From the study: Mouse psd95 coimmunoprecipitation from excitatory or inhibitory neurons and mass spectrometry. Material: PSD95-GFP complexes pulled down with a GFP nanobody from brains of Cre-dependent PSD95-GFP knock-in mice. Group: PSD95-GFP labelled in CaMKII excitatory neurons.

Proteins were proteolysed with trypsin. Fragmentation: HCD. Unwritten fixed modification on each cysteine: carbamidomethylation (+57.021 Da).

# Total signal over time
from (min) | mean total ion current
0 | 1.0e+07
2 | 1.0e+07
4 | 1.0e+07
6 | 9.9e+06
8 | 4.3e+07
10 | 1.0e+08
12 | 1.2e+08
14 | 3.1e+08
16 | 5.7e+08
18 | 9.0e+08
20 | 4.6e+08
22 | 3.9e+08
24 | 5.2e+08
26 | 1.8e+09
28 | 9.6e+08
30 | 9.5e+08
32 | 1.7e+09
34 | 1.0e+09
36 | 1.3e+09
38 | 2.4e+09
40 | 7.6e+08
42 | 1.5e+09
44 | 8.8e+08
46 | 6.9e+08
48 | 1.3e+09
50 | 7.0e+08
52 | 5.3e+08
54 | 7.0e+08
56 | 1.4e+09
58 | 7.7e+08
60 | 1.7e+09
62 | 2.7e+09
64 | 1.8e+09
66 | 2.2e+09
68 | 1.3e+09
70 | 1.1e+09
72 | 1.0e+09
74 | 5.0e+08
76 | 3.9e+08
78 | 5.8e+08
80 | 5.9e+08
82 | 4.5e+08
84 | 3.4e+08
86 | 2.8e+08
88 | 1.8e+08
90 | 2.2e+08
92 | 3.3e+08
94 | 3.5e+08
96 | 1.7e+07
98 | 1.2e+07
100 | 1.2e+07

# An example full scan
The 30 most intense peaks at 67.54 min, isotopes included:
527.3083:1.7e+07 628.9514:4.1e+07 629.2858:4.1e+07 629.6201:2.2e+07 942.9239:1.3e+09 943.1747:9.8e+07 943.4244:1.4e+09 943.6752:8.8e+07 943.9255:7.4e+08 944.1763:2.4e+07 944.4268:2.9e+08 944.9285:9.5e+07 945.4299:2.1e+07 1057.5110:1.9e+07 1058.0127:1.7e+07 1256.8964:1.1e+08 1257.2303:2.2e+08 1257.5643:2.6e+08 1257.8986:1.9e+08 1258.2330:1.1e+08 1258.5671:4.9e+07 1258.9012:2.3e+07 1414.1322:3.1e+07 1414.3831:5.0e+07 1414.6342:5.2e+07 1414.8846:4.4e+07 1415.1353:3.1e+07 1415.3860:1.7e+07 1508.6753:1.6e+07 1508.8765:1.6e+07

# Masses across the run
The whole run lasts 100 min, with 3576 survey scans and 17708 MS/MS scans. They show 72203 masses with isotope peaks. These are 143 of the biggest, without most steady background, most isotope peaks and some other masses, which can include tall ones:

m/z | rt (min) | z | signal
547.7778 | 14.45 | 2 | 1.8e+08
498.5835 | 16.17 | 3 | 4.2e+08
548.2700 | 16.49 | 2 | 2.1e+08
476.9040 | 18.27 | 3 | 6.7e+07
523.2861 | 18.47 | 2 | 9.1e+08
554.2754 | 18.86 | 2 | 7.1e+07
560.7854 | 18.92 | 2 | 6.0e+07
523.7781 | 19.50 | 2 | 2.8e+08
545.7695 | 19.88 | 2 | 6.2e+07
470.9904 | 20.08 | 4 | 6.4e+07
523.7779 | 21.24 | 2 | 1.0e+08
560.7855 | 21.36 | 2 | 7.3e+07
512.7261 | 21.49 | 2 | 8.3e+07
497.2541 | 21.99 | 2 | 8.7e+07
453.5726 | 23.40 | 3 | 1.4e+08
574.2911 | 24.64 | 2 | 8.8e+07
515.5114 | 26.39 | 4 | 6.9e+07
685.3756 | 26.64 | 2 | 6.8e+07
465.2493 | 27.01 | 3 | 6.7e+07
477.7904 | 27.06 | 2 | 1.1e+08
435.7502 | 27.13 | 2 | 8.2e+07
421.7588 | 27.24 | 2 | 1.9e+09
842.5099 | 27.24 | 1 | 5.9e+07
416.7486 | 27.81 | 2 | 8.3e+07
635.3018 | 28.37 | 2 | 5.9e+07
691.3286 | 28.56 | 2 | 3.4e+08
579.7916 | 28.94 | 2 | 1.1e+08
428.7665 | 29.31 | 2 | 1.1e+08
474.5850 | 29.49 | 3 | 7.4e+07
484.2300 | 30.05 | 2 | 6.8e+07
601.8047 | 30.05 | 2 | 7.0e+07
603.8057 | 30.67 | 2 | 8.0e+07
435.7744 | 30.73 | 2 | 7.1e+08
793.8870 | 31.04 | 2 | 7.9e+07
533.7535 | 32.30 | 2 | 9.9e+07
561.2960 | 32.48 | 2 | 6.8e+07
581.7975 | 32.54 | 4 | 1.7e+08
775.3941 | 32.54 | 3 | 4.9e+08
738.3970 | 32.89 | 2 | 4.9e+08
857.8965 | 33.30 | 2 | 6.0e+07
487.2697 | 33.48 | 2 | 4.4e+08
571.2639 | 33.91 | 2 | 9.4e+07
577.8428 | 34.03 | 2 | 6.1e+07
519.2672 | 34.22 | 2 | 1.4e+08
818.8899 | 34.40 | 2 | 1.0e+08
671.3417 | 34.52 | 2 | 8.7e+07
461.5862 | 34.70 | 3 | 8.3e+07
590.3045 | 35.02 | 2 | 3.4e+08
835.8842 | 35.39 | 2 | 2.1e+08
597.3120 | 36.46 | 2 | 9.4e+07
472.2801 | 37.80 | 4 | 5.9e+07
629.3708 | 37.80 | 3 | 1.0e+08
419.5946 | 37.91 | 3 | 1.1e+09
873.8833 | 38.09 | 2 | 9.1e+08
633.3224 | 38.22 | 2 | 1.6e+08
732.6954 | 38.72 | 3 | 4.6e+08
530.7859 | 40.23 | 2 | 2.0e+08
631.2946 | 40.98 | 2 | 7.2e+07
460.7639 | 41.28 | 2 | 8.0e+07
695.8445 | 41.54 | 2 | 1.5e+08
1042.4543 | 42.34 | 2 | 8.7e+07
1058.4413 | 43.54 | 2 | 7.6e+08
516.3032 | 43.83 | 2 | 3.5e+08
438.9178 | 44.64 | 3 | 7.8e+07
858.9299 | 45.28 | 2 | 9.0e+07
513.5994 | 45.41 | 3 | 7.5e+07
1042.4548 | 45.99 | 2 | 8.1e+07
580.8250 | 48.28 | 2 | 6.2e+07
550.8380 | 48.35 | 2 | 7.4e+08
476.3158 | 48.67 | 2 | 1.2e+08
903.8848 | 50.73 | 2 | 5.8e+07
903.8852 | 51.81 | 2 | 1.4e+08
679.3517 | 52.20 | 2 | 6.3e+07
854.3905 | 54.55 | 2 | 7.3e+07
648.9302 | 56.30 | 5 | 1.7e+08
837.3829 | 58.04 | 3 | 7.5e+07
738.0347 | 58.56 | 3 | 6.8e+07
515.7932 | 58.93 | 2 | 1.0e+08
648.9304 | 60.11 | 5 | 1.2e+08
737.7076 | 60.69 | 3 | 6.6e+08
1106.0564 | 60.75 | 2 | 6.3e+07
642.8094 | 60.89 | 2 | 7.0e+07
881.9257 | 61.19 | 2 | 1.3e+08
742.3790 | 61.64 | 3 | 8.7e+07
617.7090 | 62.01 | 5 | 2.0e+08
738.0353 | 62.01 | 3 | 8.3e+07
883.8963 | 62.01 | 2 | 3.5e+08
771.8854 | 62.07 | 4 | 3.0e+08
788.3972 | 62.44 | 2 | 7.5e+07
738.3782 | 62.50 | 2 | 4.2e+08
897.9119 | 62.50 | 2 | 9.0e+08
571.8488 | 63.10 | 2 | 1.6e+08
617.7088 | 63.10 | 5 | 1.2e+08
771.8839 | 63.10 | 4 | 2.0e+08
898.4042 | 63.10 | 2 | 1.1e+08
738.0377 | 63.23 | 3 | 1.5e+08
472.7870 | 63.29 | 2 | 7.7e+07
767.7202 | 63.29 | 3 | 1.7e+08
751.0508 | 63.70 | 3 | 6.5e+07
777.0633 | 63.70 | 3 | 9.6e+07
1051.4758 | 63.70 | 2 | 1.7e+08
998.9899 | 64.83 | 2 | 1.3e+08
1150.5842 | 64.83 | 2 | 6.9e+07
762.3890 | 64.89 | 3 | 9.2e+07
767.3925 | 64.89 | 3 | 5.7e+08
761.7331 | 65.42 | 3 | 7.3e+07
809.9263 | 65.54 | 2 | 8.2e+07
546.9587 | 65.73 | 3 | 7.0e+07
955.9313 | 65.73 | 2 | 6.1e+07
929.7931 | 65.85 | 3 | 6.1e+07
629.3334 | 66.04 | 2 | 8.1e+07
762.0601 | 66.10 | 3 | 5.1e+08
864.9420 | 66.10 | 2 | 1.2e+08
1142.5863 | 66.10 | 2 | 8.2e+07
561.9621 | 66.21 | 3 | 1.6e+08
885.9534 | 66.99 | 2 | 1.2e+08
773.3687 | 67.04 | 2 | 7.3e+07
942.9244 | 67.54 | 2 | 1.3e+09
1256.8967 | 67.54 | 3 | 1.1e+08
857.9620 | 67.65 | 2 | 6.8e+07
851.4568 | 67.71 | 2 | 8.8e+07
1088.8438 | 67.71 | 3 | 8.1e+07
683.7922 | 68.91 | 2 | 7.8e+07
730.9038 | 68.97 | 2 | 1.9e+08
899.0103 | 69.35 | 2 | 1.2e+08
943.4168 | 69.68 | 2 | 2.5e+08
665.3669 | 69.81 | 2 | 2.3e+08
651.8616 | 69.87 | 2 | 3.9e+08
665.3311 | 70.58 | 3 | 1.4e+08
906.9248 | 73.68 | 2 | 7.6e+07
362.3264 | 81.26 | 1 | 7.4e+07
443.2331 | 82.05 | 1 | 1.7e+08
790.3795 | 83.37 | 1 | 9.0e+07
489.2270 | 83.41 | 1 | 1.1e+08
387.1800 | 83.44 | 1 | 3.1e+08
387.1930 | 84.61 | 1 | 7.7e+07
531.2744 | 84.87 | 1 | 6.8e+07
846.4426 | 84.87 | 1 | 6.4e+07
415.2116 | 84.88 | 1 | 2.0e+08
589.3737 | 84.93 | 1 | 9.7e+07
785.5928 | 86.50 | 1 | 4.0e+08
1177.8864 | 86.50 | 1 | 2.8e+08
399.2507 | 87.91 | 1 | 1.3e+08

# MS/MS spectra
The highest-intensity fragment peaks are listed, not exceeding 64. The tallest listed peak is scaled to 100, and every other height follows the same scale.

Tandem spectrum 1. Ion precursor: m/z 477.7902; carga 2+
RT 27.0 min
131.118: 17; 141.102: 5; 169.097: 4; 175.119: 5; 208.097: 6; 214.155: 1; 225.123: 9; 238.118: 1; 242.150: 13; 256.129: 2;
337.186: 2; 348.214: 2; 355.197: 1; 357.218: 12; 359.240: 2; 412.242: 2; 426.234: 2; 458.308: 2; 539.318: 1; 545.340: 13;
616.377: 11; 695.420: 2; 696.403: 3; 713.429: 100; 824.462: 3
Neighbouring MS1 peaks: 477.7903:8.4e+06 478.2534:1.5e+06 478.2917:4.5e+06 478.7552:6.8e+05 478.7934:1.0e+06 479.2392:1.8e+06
Peak assignments:
713.429	y7
242.150	b2
545.340	y5
357.218	y7++
616.377	y6
225.123	b2-NH3
175.119	y1
141.102	internal PA-CO
169.097	internal PA
696.403	y7-NH3
824.462	y8-NH3
359.240	y3
412.242	y8-H2O++
426.234	internal PASVA
256.129	internal PAS
695.420	y7-H2O
458.308	y4
348.214	y7-H2O++
214.155	a2
539.318	internal PASVAL
238.118	internal PAS-H2O
355.197	internal PASV
Best hit: LQPASVALR
Certainty: secure, 99%
From: IQ motif and SEC7 domain-containing protein 2 (Iqsec2, Q5DU25)

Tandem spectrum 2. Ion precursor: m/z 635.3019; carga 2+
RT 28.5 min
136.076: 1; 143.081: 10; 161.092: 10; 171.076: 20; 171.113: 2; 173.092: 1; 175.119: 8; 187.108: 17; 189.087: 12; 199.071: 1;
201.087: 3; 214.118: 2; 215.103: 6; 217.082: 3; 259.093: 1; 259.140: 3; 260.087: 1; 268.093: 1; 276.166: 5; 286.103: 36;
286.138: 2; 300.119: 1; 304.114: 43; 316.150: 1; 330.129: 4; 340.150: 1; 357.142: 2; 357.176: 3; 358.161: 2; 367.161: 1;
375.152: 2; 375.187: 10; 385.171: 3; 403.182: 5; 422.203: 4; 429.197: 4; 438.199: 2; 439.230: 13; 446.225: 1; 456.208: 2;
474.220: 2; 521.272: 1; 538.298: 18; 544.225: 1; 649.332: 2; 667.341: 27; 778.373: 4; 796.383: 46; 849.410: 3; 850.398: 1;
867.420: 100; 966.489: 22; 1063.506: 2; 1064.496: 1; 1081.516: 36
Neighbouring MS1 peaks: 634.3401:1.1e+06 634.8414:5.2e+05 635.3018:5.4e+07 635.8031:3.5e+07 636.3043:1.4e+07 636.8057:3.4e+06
Peak assignments:
867.420	y7
796.383	y6
304.114	b3
286.103	b3-H2O
1081.516	y9
667.341	y5
966.489	y8
171.076	b2-H2O
538.298	y4
187.108	internal DV-CO
439.230	y3
189.087	b2
375.187	a4
161.092	a2
175.119	y1
215.103	internal DV
403.182	b4
276.166	y2
422.203	y3-NH3
778.373	y6-H2O
330.129	internal AEE
429.197	internal VAEE
849.410	y7-H2O
201.087	internal AE
217.082	internal TD
385.171	b4-H2O
259.140	y2-NH3
286.138	internal DVA
649.332	y5-H2O
474.220	b5
456.208	b5-H2O
1063.506	y9-H2O
171.113	internal VA
358.161	internal EEV
446.225	a5
199.071	internal TD-H2O
316.150	internal TDV
259.093	internal EE
850.398	y7-NH3
1064.496	y9-NH3
521.272	y4-NH3
136.076	immonium Y
173.092	internal AE-CO
340.150	internal EEV-H2O
Best hit: STDVAEEVYTR
Certainty: secure, 99%
From: Guanine deaminase (Gda, Q9R111)

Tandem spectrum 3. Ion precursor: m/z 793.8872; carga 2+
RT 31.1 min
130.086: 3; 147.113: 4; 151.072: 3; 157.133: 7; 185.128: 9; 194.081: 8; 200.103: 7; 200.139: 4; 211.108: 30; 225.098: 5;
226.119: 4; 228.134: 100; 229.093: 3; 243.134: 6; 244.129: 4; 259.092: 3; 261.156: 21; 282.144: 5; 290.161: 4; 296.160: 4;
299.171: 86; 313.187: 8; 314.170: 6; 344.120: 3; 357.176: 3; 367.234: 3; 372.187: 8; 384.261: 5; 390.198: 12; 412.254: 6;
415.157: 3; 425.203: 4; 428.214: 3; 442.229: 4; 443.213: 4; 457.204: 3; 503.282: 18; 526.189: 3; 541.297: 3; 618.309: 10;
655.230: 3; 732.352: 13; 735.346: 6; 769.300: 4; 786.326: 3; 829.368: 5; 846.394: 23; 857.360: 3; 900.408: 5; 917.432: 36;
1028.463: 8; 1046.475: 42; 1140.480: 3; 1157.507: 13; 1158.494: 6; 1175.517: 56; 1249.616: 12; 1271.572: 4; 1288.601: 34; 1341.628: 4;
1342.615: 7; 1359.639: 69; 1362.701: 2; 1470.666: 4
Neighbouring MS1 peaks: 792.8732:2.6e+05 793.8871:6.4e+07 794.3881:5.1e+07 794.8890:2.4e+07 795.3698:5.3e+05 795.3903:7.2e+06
Peak assignments:
228.134	b2
299.171	b3
1359.639	y12
1175.517	y10
1046.475	y9
917.432	y8
1288.601	y11
211.108	b2-NH3
846.394	y7
261.156	y2
503.282	y4
732.352	y6
1157.507	y10-H2O
390.198	y3
618.309	y5
185.128	internal AL
372.187	y3-H2O
313.187	internal QAL
1028.463	y9-H2O
157.133	internal AL-CO
1342.615	y12-NH3
200.103	internal QA
243.134	internal LE
314.170	internal ALE
1158.494	y10-NH3
735.346	y13-H2O++
412.254	b4
384.261	a4
900.408	y8-NH3
829.368	y7-NH3
282.144	b3-NH3
1341.628	y12-H2O
296.160	internal ALE-H2O
442.229	internal QALE
1271.572	y11-NH3
147.113	y1
1470.666	y13-NH3
200.139	a2
244.129	y2-NH3
443.213	internal ALEE
259.092	internal EE
344.120	internal NND
357.176	internal LEN
415.157	internal ANND
130.086	y1-NH3
457.204	internal NNDL
541.297	b5
229.093	internal NN
Best hit: VQALEEANNDLENK
Certainty: secure, 99%
From: Keratin, type I cytoskeletal 9 (KRT9, P35527, Homo sapiens) (or a close relative), a common contaminant

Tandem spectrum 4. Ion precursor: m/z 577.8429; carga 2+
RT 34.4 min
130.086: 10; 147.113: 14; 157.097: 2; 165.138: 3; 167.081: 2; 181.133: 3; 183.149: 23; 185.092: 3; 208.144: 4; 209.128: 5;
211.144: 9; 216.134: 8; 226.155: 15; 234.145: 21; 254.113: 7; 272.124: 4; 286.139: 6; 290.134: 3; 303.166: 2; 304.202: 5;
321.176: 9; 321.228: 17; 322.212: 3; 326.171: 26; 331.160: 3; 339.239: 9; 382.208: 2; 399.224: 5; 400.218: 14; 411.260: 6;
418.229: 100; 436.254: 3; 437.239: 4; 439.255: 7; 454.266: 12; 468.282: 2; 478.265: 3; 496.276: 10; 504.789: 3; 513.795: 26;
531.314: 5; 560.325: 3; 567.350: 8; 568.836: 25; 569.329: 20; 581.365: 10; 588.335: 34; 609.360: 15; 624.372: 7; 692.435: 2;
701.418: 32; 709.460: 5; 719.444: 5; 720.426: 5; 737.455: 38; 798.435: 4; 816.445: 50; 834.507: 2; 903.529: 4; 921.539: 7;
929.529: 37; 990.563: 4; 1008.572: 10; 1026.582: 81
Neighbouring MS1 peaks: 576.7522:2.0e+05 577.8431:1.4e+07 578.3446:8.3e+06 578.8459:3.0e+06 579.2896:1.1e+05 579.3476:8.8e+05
Peak assignments:
418.229	y4
1026.582	y10
816.445	y8
737.455	b7
929.529	y9
588.335	y6
701.418	y7
513.795	y10++
326.171	internal PLD
568.836	p-H2O++
183.149	internal PL-CO
234.145	y2
569.329	p-NH3++
321.228	b3-H2O
226.155	b2
609.360	internal PLDIGL
400.218	y4-H2O
147.113	y1
454.266	b4
130.086	y1-NH3
1008.572	b10
496.276	b10-NH3++
211.144	internal PL
339.239	b3
321.176	y3
216.134	y2-H2O
567.350	b5
921.539	b9
439.255	internal PLDI
624.372	b6
254.113	internal PSS-H2O
286.139	internal DIG
399.224	internal LDIG
209.128	b2-NH3
719.444	b7-H2O
720.426	b7-NH3
709.460	a7
531.314	y5
903.529	b9-H2O
208.144	b2-H2O
437.239	b4-NH3
990.563	b10-H2O
798.435	y8-H2O
272.124	internal PSS
185.092	internal PS
436.254	b4-H2O
504.789	b10++
322.212	b3-NH3
157.097	internal PS-CO
303.166	y3-H2O
167.081	internal PS-H2O
834.507	b8
Best hit: KPLDIGLPSSK
Certainty: secure, 99%
From: Glutamate receptor ionotropic, NMDA 2B (Grin2b, Q01097)

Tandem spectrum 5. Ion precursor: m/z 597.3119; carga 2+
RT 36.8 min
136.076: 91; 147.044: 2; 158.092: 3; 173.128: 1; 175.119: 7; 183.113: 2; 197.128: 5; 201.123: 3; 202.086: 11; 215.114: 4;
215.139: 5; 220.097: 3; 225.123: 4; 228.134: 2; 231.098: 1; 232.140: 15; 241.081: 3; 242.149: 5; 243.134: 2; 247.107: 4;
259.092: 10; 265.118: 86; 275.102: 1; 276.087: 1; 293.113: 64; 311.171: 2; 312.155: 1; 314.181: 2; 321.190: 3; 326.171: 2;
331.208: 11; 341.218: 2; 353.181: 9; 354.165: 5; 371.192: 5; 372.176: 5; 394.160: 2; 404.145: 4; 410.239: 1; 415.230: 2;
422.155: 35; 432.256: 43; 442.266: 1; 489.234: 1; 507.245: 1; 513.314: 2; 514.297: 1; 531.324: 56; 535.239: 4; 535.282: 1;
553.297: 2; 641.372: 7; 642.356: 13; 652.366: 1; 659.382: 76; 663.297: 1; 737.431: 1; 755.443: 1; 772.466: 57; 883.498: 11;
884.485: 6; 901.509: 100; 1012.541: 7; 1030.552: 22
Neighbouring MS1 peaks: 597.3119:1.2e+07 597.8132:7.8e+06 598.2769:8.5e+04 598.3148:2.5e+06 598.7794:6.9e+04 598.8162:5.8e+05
Peak assignments:
901.509	y8
136.076	immonium Y
265.118	a2
659.382	y6
293.113	b2
772.466	y7
531.324	y5
432.256	y4
422.155	b3
1030.552	y9
232.140	y2
642.356	y6-NH3
331.208	y3
883.498	y8-H2O
259.092	internal EE
353.181	internal ELQ-H2O
175.119	y1
1012.541	y9-H2O
641.372	y6-H2O
884.485	y8-NH3
242.149	internal LQ
215.139	internal EL-CO
372.176	internal EEL
354.165	internal EEL-H2O
371.192	internal ELQ
215.114	y2-NH3
535.239	b4
225.123	internal EL-H2O
404.145	b3-H2O
321.190	y6-H2O++
241.081	internal EE-H2O
201.123	internal VT
158.092	y1-NH3
415.230	y4-NH3
243.134	internal EL
314.181	y3-NH3
228.134	internal QV
341.218	internal LQV
394.160	a3
513.314	y5-H2O
183.113	internal VT-H2O
231.098	internal EE-CO
755.443	y7-NH3
275.102	b2-H2O
507.245	a4
173.128	internal VT-CO
663.297	b5
442.266	internal LQVT
514.297	y5-NH3
Best hit: YEELQVTVGR
Certainty: secure, 99%
From: Keratin, type II cytoskeletal 2 epidermal (KRT2, P35908, Homo sapiens) (or a close relative), a common contaminant

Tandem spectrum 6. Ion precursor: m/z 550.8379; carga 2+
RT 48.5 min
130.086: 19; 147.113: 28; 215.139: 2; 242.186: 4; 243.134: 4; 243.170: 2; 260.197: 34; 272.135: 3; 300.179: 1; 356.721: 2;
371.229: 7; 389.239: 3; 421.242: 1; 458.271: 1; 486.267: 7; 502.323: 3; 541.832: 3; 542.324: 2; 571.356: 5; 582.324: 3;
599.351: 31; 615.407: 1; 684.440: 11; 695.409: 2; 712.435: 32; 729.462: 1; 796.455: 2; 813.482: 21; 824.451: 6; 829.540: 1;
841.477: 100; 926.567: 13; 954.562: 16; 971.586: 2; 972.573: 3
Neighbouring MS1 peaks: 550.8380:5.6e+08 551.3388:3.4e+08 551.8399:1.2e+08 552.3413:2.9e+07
Peak assignments:
841.477	b7
260.197	y2
712.435	b6
599.351	b5
147.113	y1
813.482	a7
130.086	y1-NH3
954.562	b8
926.567	a8
684.440	a6
371.229	y3-H2O
486.267	b4
824.451	b7-NH3
571.356	a5
242.186	y2-H2O
243.134	internal LE
389.239	y3
502.323	y4
541.832	p-H2O++
582.324	b5-NH3
542.324	p-NH3++
695.409	b6-NH3
215.139	internal LE-CO
356.721	b6++
243.170	y2-NH3
300.179	b5++
458.271	a4
421.242	b7++
615.407	y5
Best hit: SRLELLELK
Certainty: secure, 98%
From: SH3 domain-containing protein 21 (Sh3d21, Q7TSG5)

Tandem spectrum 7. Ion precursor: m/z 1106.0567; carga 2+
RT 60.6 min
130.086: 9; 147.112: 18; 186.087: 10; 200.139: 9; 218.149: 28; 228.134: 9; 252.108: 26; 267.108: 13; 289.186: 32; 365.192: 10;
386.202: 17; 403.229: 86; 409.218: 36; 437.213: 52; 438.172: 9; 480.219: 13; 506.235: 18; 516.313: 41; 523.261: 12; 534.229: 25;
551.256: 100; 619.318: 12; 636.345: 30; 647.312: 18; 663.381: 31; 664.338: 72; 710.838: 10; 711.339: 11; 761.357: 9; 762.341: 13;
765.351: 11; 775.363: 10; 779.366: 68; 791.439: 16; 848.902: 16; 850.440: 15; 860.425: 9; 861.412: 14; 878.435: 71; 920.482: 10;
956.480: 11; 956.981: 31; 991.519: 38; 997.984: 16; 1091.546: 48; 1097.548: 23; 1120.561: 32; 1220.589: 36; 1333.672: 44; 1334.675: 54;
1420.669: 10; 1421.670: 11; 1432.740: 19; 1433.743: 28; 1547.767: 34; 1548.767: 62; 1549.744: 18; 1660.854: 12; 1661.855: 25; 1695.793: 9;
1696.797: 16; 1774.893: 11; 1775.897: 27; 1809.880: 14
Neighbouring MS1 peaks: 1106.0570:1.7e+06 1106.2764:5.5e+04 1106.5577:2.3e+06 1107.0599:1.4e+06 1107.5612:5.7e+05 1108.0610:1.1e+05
Peak assignments:
551.256	b5
403.229	y4
664.338	b6
878.435	b8
779.366	b7
1548.767	y14 iso1
1334.675	y12 iso1
437.213	b4
1091.546	y10
1333.672	y12
516.313	y5
991.519	b9
409.218	a4
1220.589	y11
1547.767	y14
1120.561	b10
289.186	y3
663.381	y6
636.345	a6
218.149	y2
1433.743	y13 iso1
252.108	internal HN
534.229	b5-NH3
1097.548	p-NH3++
1432.740	y13
147.112	y1
647.312	b6-NH3
386.202	y4-NH3
1696.797	b15 iso1
791.439	y7
850.440	a8
861.412	b8-NH3
480.219	internal HNID
762.341	b7-NH3
267.108	internal EH
523.261	a5
1660.854	y15
711.339	b13++ iso1
956.480	y17++
1774.893	y16
1421.670	b13 iso1
710.838	b13++
365.192	internal HNI
920.482	y8
186.087	internal NA
1420.669	b13
438.172	internal GEHN
761.357	b7-H2O
228.134	internal NI
860.425	b8-H2O
130.086	y1-NH3
1695.793	b15
200.139	y2-H2O
Best hit: LGEHNIDVLEGNEQFINAAK
Certainty: secure, 99%
From: Trypsin (P00761, Sus scrofa), a common contaminant

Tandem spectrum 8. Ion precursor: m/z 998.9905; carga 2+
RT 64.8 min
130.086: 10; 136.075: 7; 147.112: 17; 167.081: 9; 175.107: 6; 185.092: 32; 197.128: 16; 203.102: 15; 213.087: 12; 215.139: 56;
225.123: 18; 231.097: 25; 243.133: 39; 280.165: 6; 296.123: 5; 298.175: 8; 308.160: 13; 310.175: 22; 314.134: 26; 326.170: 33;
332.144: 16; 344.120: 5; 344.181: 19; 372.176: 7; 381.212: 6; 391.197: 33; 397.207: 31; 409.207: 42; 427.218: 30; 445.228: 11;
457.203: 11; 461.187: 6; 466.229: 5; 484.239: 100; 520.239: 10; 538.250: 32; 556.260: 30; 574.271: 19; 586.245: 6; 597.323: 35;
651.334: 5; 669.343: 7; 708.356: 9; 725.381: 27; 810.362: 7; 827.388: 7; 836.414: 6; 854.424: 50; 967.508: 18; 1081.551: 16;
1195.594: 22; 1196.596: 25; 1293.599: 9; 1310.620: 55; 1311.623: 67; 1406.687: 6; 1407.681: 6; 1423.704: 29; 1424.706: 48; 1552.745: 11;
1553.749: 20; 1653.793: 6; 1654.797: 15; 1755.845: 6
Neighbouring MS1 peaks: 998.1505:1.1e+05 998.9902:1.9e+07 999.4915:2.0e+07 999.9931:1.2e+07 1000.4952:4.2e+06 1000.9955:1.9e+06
Peak assignments:
484.239	y4
1311.623	y11 iso1
215.139	a2
1310.620	y11
854.424	y7
1424.706	y12 iso1
243.133	b2
597.323	y5
326.170	b3-H2O
185.092	internal TT-H2O
397.207	y3
556.260	b5-H2O
427.218	b4-H2O
1423.704	y12
725.381	y6
314.134	internal TTE-H2O
1196.596	y10 iso1
231.097	internal TE
1195.594	y10
310.175	y2
1553.749	y13 iso1
344.181	b3
574.271	b5
225.123	b2-H2O
967.508	y8
147.112	y1
332.144	internal TTE
1081.551	y9
203.102	internal TT
213.087	internal TE-H2O
445.228	b4
457.203	internal IDNN
1552.745	y13
130.086	y1-NH3
708.356	y6-NH3
1293.599	y11-NH3
136.075	immonium Y
669.343	b6-H2O
175.107	internal TT-CO
1653.793	y14
836.414	y7-H2O
1407.681	y12-NH3 iso1
1406.687	y12-NH3
466.229	y4-H2O
344.120	internal DNN
Best hit: ELTTEIDNNIEQISSYK
Certainty: secure, 99%
From: Keratin, type I cytoskeletal 10 (KRT10, P13645, Homo sapiens) (or a close relative), a common contaminant

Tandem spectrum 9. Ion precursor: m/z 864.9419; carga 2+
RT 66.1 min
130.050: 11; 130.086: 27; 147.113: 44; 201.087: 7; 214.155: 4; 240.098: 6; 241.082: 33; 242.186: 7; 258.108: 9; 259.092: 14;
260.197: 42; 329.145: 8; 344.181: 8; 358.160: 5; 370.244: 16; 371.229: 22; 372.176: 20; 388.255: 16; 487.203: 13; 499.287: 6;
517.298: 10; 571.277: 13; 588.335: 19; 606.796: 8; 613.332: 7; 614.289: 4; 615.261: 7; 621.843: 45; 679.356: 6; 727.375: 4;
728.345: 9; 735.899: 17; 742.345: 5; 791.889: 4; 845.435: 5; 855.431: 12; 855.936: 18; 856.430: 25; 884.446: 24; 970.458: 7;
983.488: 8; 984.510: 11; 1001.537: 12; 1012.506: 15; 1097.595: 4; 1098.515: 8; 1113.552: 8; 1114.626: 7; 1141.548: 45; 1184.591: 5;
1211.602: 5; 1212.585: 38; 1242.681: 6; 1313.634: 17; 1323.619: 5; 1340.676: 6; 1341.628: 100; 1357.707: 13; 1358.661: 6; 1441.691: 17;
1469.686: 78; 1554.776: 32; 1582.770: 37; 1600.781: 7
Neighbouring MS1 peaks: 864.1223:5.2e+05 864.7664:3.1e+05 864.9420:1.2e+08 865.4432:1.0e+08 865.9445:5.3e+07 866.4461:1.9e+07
Peak assignments:
1341.628	b11
1469.686	b12
1141.548	b9
621.843	y10++
147.113	y1
260.197	y2
1212.585	b10
1582.770	b13
241.082	b2-H2O
1554.776	a13
130.086	y1-NH3
856.430	p-NH3++
884.446	b7
371.229	y3-NH3
372.176	b3
588.335	y5
855.936	p-H2O++
1441.691	a12
735.899	y12++
1313.634	a11
388.255	y3
370.244	y3-H2O
1012.506	b8
259.092	b2
571.277	b9++
487.203	b4
1357.707	y11
1001.537	y8
984.510	y8-NH3
130.050	b1
517.298	y4
258.108	internal QE
728.345	b6
1113.552	a9
606.796	b10++
329.145	internal QEA
344.181	a3
613.332	y10-NH3++
615.261	b5
1114.626	y9
242.186	y2-H2O
201.087	internal EA
1340.676	y11-NH3
240.098	internal QE-H2O
499.287	y4-H2O
679.356	y11++
1242.681	y10
358.160	internal ELD
845.435	y7
1323.619	b11-H2O
1184.591	a10
1097.595	y9-NH3
791.889	b13++
Best hit: [Acetyl]-SELDQLRQEAEQLK
Certainty: secure, 99%
From: Guanine nucleotide-binding protein G(I)/G(S)/G(T) subunit beta-1 (Gnb1, P62874)

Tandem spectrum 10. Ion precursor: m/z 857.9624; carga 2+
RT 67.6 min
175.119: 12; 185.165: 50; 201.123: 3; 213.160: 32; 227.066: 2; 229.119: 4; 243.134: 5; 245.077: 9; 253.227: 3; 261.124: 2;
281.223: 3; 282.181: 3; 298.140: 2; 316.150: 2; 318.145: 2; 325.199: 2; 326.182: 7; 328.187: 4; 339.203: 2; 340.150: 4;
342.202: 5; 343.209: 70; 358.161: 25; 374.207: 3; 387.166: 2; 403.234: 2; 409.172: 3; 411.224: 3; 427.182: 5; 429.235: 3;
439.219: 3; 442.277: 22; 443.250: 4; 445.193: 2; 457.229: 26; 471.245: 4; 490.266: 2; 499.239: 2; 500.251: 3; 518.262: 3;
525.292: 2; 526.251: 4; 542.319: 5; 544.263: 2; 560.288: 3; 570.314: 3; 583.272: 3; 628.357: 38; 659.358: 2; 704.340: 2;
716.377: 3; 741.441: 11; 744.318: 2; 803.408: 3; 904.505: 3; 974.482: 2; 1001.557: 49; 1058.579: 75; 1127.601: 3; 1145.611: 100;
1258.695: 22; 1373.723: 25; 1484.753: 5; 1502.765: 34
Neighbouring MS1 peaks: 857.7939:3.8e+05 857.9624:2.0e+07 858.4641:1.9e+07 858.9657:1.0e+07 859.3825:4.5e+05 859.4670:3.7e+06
Peak assignments:
1145.611	y10
1058.579	y9
343.209	y3
185.165	a2
1001.557	y8
628.357	y5
1502.765	y13
213.160	b2
457.229	b4
1373.723	y12
358.161	internal IED
442.277	y4
1258.695	y11
175.119	y1
741.441	y6
245.077	internal ED
326.182	y3-NH3
1484.753	y13-H2O
542.319	a5
342.202	b3
243.134	internal IE
471.245	internal IEDL
229.119	internal DL
340.150	internal IED-H2O
570.314	b5
1127.601	y10-H2O
904.505	y7
201.123	internal LS
374.207	internal PYI
429.235	a4
439.219	b4-H2O
560.288	internal PYIW
659.358	internal PYIWV
227.066	internal ED-H2O
318.145	internal GPY
261.124	internal PY
298.140	internal DLS-H2O
974.482	b9
316.150	internal DLS
325.199	y3-H2O
445.193	internal EDLS
Best hit: VIEDLSGPYIWVPAR
Certainty: secure, 99%
From: Disks large homolog 4 (Dlg4, Q62108)

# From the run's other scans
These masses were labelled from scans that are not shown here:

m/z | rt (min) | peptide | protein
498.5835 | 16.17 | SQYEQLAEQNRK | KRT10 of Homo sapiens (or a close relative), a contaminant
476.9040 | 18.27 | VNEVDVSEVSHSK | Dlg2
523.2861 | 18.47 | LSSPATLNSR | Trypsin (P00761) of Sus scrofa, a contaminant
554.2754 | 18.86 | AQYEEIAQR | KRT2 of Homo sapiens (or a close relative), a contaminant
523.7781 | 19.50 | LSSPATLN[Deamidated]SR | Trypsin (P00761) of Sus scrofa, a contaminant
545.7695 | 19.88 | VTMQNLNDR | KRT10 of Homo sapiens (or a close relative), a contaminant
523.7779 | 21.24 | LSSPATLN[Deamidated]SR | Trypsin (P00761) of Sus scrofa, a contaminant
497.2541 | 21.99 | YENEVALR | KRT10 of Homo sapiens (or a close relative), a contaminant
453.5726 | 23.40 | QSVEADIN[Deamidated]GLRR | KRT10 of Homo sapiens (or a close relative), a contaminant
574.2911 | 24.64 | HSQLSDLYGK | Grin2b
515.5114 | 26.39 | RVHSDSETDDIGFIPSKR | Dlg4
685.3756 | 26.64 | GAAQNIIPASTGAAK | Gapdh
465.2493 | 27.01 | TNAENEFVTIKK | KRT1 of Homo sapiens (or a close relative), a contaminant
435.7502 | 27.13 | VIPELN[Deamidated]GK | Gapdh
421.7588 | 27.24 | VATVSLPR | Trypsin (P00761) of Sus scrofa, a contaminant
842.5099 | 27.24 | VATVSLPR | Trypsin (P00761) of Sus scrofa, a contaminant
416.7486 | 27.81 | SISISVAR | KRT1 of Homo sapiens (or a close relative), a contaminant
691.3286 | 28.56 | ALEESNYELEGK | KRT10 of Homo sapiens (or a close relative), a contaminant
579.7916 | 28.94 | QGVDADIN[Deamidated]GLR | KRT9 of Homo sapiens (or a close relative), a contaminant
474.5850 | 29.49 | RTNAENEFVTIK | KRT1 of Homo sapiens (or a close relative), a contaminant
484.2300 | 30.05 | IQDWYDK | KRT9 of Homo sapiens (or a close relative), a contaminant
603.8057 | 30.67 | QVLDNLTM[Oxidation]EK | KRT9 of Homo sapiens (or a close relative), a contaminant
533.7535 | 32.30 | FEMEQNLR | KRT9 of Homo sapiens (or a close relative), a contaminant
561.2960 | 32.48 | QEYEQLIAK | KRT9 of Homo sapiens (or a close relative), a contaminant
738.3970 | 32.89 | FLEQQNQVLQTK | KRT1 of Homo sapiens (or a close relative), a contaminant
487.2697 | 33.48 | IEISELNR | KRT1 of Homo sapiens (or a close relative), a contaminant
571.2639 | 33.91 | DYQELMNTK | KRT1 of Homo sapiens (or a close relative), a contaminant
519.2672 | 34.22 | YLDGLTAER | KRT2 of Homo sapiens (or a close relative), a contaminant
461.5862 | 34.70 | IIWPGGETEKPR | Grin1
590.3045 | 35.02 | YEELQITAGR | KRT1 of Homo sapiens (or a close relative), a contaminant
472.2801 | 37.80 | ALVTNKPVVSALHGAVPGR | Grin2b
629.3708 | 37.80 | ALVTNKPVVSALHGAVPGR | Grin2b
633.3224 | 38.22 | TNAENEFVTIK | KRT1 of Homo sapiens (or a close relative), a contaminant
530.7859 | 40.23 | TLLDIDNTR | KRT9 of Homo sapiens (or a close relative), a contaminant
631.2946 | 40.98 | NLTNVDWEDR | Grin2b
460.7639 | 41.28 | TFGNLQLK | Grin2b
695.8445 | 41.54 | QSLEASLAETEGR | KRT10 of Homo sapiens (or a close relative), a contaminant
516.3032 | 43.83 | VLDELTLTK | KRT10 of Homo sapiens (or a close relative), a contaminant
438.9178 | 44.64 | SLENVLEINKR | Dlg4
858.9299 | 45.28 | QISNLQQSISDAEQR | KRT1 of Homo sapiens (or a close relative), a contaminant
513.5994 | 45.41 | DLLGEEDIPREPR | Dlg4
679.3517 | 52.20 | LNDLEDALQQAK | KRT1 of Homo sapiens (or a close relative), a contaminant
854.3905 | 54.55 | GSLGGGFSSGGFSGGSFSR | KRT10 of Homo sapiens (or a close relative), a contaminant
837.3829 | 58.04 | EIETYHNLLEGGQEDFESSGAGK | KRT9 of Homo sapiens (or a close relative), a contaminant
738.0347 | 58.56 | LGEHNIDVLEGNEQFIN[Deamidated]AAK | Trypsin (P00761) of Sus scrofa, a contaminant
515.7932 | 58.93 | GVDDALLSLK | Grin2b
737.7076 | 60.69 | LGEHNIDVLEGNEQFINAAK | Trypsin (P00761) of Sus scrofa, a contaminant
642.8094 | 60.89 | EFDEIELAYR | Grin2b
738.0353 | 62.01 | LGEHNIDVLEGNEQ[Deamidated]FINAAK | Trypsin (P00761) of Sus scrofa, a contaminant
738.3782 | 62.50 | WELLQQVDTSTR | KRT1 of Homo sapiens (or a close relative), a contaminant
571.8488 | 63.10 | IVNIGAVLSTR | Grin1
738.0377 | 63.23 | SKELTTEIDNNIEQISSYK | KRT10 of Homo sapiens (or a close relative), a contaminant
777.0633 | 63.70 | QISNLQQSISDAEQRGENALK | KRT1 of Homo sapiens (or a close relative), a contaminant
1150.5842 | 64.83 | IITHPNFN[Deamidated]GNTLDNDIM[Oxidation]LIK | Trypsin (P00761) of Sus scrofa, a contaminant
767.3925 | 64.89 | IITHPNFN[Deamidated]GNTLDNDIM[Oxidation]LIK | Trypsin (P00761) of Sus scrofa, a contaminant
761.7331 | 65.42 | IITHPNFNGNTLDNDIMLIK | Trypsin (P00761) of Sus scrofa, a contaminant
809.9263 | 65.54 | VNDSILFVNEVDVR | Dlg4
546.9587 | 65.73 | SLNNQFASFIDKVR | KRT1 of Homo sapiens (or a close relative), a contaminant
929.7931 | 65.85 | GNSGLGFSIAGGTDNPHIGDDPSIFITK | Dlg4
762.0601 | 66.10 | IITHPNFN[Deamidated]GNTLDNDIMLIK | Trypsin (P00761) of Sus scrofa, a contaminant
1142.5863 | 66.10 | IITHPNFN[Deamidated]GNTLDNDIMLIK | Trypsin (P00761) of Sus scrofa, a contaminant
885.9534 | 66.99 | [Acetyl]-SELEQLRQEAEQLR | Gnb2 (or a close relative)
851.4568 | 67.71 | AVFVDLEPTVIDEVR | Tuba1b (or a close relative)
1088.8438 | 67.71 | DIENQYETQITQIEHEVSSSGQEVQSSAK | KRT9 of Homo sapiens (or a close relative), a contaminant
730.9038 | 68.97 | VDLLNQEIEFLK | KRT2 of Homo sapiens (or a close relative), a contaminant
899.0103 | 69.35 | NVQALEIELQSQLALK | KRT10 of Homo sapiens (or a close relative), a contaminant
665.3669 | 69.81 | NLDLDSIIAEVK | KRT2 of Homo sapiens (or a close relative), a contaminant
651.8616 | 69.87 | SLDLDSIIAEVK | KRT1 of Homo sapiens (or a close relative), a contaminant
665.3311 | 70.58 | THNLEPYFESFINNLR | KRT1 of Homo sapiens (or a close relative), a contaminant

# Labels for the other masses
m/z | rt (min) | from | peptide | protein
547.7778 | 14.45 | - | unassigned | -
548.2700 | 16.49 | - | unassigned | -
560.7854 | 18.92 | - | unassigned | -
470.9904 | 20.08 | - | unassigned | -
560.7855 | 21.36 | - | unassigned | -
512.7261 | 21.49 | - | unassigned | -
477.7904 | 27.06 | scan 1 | LQPASVALR | Iqsec2
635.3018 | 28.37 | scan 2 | STDVAEEVYTR | Gda
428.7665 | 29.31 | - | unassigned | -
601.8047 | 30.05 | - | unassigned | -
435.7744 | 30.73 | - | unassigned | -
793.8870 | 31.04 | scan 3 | VQALEEANNDLENK | KRT9 of Homo sapiens (or a close relative), a contaminant
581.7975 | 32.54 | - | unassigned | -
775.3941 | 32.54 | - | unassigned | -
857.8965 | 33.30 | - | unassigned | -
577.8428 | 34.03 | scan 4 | KPLDIGLPSSK | Grin2b
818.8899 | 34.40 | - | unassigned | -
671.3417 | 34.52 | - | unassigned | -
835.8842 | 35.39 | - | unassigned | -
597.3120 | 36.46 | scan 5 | YEELQVTVGR | KRT2 of Homo sapiens (or a close relative), a contaminant
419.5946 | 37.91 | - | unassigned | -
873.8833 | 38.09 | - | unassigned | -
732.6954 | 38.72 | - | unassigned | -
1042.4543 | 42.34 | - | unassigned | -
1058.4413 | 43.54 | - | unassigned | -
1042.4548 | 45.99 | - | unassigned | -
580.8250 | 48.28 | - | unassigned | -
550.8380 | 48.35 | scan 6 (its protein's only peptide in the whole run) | SRLELLELK | Sh3d21 (rests on one peptide)
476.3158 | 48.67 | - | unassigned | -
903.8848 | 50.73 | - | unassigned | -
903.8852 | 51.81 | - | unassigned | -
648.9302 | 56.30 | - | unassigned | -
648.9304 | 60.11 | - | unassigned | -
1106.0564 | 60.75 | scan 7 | LGEHNIDVLEGNEQFINAAK | Trypsin (P00761) of Sus scrofa, a contaminant
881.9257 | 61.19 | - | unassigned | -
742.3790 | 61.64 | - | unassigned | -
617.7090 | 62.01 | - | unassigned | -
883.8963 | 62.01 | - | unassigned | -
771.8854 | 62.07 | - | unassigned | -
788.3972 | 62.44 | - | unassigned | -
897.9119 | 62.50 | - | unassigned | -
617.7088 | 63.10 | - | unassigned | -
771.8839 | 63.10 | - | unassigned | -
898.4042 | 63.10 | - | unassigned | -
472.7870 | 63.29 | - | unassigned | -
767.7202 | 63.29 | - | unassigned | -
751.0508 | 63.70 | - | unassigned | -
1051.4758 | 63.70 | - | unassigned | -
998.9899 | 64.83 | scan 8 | ELTTEIDNNIEQISSYK | KRT10 of Homo sapiens (or a close relative), a contaminant
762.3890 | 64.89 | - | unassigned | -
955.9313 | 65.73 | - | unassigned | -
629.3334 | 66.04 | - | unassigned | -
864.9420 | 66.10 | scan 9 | [Acetyl]-SELDQLRQEAEQLK | Gnb1
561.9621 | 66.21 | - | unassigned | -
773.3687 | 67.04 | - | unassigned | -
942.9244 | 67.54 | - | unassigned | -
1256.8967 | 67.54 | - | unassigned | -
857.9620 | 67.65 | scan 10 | VIEDLSGPYIWVPAR | Dlg4
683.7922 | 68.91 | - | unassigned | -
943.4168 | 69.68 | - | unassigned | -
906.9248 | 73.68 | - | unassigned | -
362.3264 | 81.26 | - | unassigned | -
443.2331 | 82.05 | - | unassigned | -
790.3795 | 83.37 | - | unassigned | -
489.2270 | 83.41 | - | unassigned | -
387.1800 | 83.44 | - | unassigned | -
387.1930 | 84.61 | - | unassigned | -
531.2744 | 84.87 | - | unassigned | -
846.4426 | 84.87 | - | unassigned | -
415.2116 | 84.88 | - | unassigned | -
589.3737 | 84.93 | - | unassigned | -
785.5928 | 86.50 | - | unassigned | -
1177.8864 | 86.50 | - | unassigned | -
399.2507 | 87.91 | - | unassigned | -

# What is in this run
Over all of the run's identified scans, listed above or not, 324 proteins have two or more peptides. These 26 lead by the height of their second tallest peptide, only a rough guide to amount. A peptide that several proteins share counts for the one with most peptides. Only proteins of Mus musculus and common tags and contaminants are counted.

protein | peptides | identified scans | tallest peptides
Trypsin (P00761, Sus scrofa), a common contaminant | 8 | 65 | 1.9e+09 9.1e+08 6.6e+08
Keratin, type II cytoskeletal 1 (KRT1, P04264, Homo sapiens), a common contaminant | 62 | 307 | 5.2e+08 4.9e+08 4.4e+08
Keratin, type I cytoskeletal 10 (KRT10, P13645, Homo sapiens), a common contaminant | 43 | 240 | 4.2e+08 3.5e+08 3.4e+08
Keratin, type II cytoskeletal 2 epidermal (KRT2, P35908, Homo sapiens), a common contaminant | 55 | 220 | 2.3e+08 1.9e+08 1.4e+08
Keratin, type I cytoskeletal 9 (KRT9, P35527, Homo sapiens), a common contaminant | 35 | 200 | 2.0e+08 1.2e+08 1.1e+08
Glutamate receptor ionotropic, NMDA 2B (Grin2b, Q01097) | 71 | 340 | 1.0e+08 1.0e+08 8.8e+07
Glutamate receptor ionotropic, NMDA 1 (Grin1, P35438) | 60 | 247 | 1.6e+08 8.3e+07 7.4e+07
Disks large homolog 4 (Dlg4, Q62108) | 43 | 197 | 8.2e+07 7.8e+07 7.5e+07
Glyceraldehyde-3-phosphate dehydrogenase (Gapdh, P16858) | 16 | 69 | 8.2e+07 6.8e+07 2.5e+07
Ras/Rap GTPase-activating protein SynGAP (Syngap1, F6SEU4) | 80 | 290 | 5.7e+07 5.3e+07 4.5e+07
IQ motif and SEC7 domain-containing protein 2 (Iqsec2, Q5DU25) | 67 | 180 | 1.1e+08 5.3e+07 3.9e+07
Disks large homolog 2 (Dlg2, Q91XM9) | 56 | 183 | 6.7e+07 5.2e+07 4.4e+07
Actin, cytoplasmic 2 (Actg1, P63260) (or a close relative) | 19 | 60 | 6.6e+07 4.5e+07 3.9e+07
Guanine deaminase (Gda, Q9R111) | 25 | 54 | 5.9e+07 4.1e+07 3.8e+07
Myelin basic protein (Mbp, P04370) | 7 | 38 | 4.4e+07 3.4e+07 3.1e+07
Disks large-associated protein 2 (Dlgap2, Q8BJ42) | 34 | 79 | 3.5e+07 3.3e+07 2.6e+07
Glutamate receptor ionotropic, NMDA 2A (Grin2a, P35436) | 51 | 167 | 3.5e+07 3.1e+07 2.2e+07
Keratin, type I cytoskeletal 14 (KRT14, P02533, Homo sapiens), a common contaminant | 28 | 77 | 4.1e+07 3.0e+07 2.6e+07
Keratin, type II cytoskeletal 5 (KRT5, P13647, Homo sapiens), a common contaminant | 31 | 64 | 3.4e+07 3.0e+07 2.9e+07
Tubulin beta-4B chain (Tubb4b, P68372) | 24 | 81 | 3.6e+07 2.9e+07 2.2e+07
Guanine nucleotide-binding protein G(I)/G(S)/G(T) subunit beta-1 (Gnb1, P62874) | 9 | 17 | 1.2e+08 2.9e+07 1.7e+07
Disks large-associated protein 1 (Dlgap1, Q9D415) | 31 | 72 | 4.6e+07 2.6e+07 2.0e+07
Disintegrin and metalloproteinase domain-containing protein 22 (Adam22, Q9R1V6) | 20 | 55 | 5.5e+07 2.5e+07 1.3e+07
Tubulin alpha-1B chain (Tuba1b, P05213) (or a close relative) | 4 | 5 | 8.8e+07 2.5e+07 1.4e+07
Disks large-associated protein 4 (Dlgap4, B1AZP2) | 23 | 59 | 2.2e+07 2.2e+07 1.8e+07
Green fluorescent protein (GFP, P42212, Aequorea victoria) | 12 | 45 | 3.5e+07 2.2e+07 2.1e+07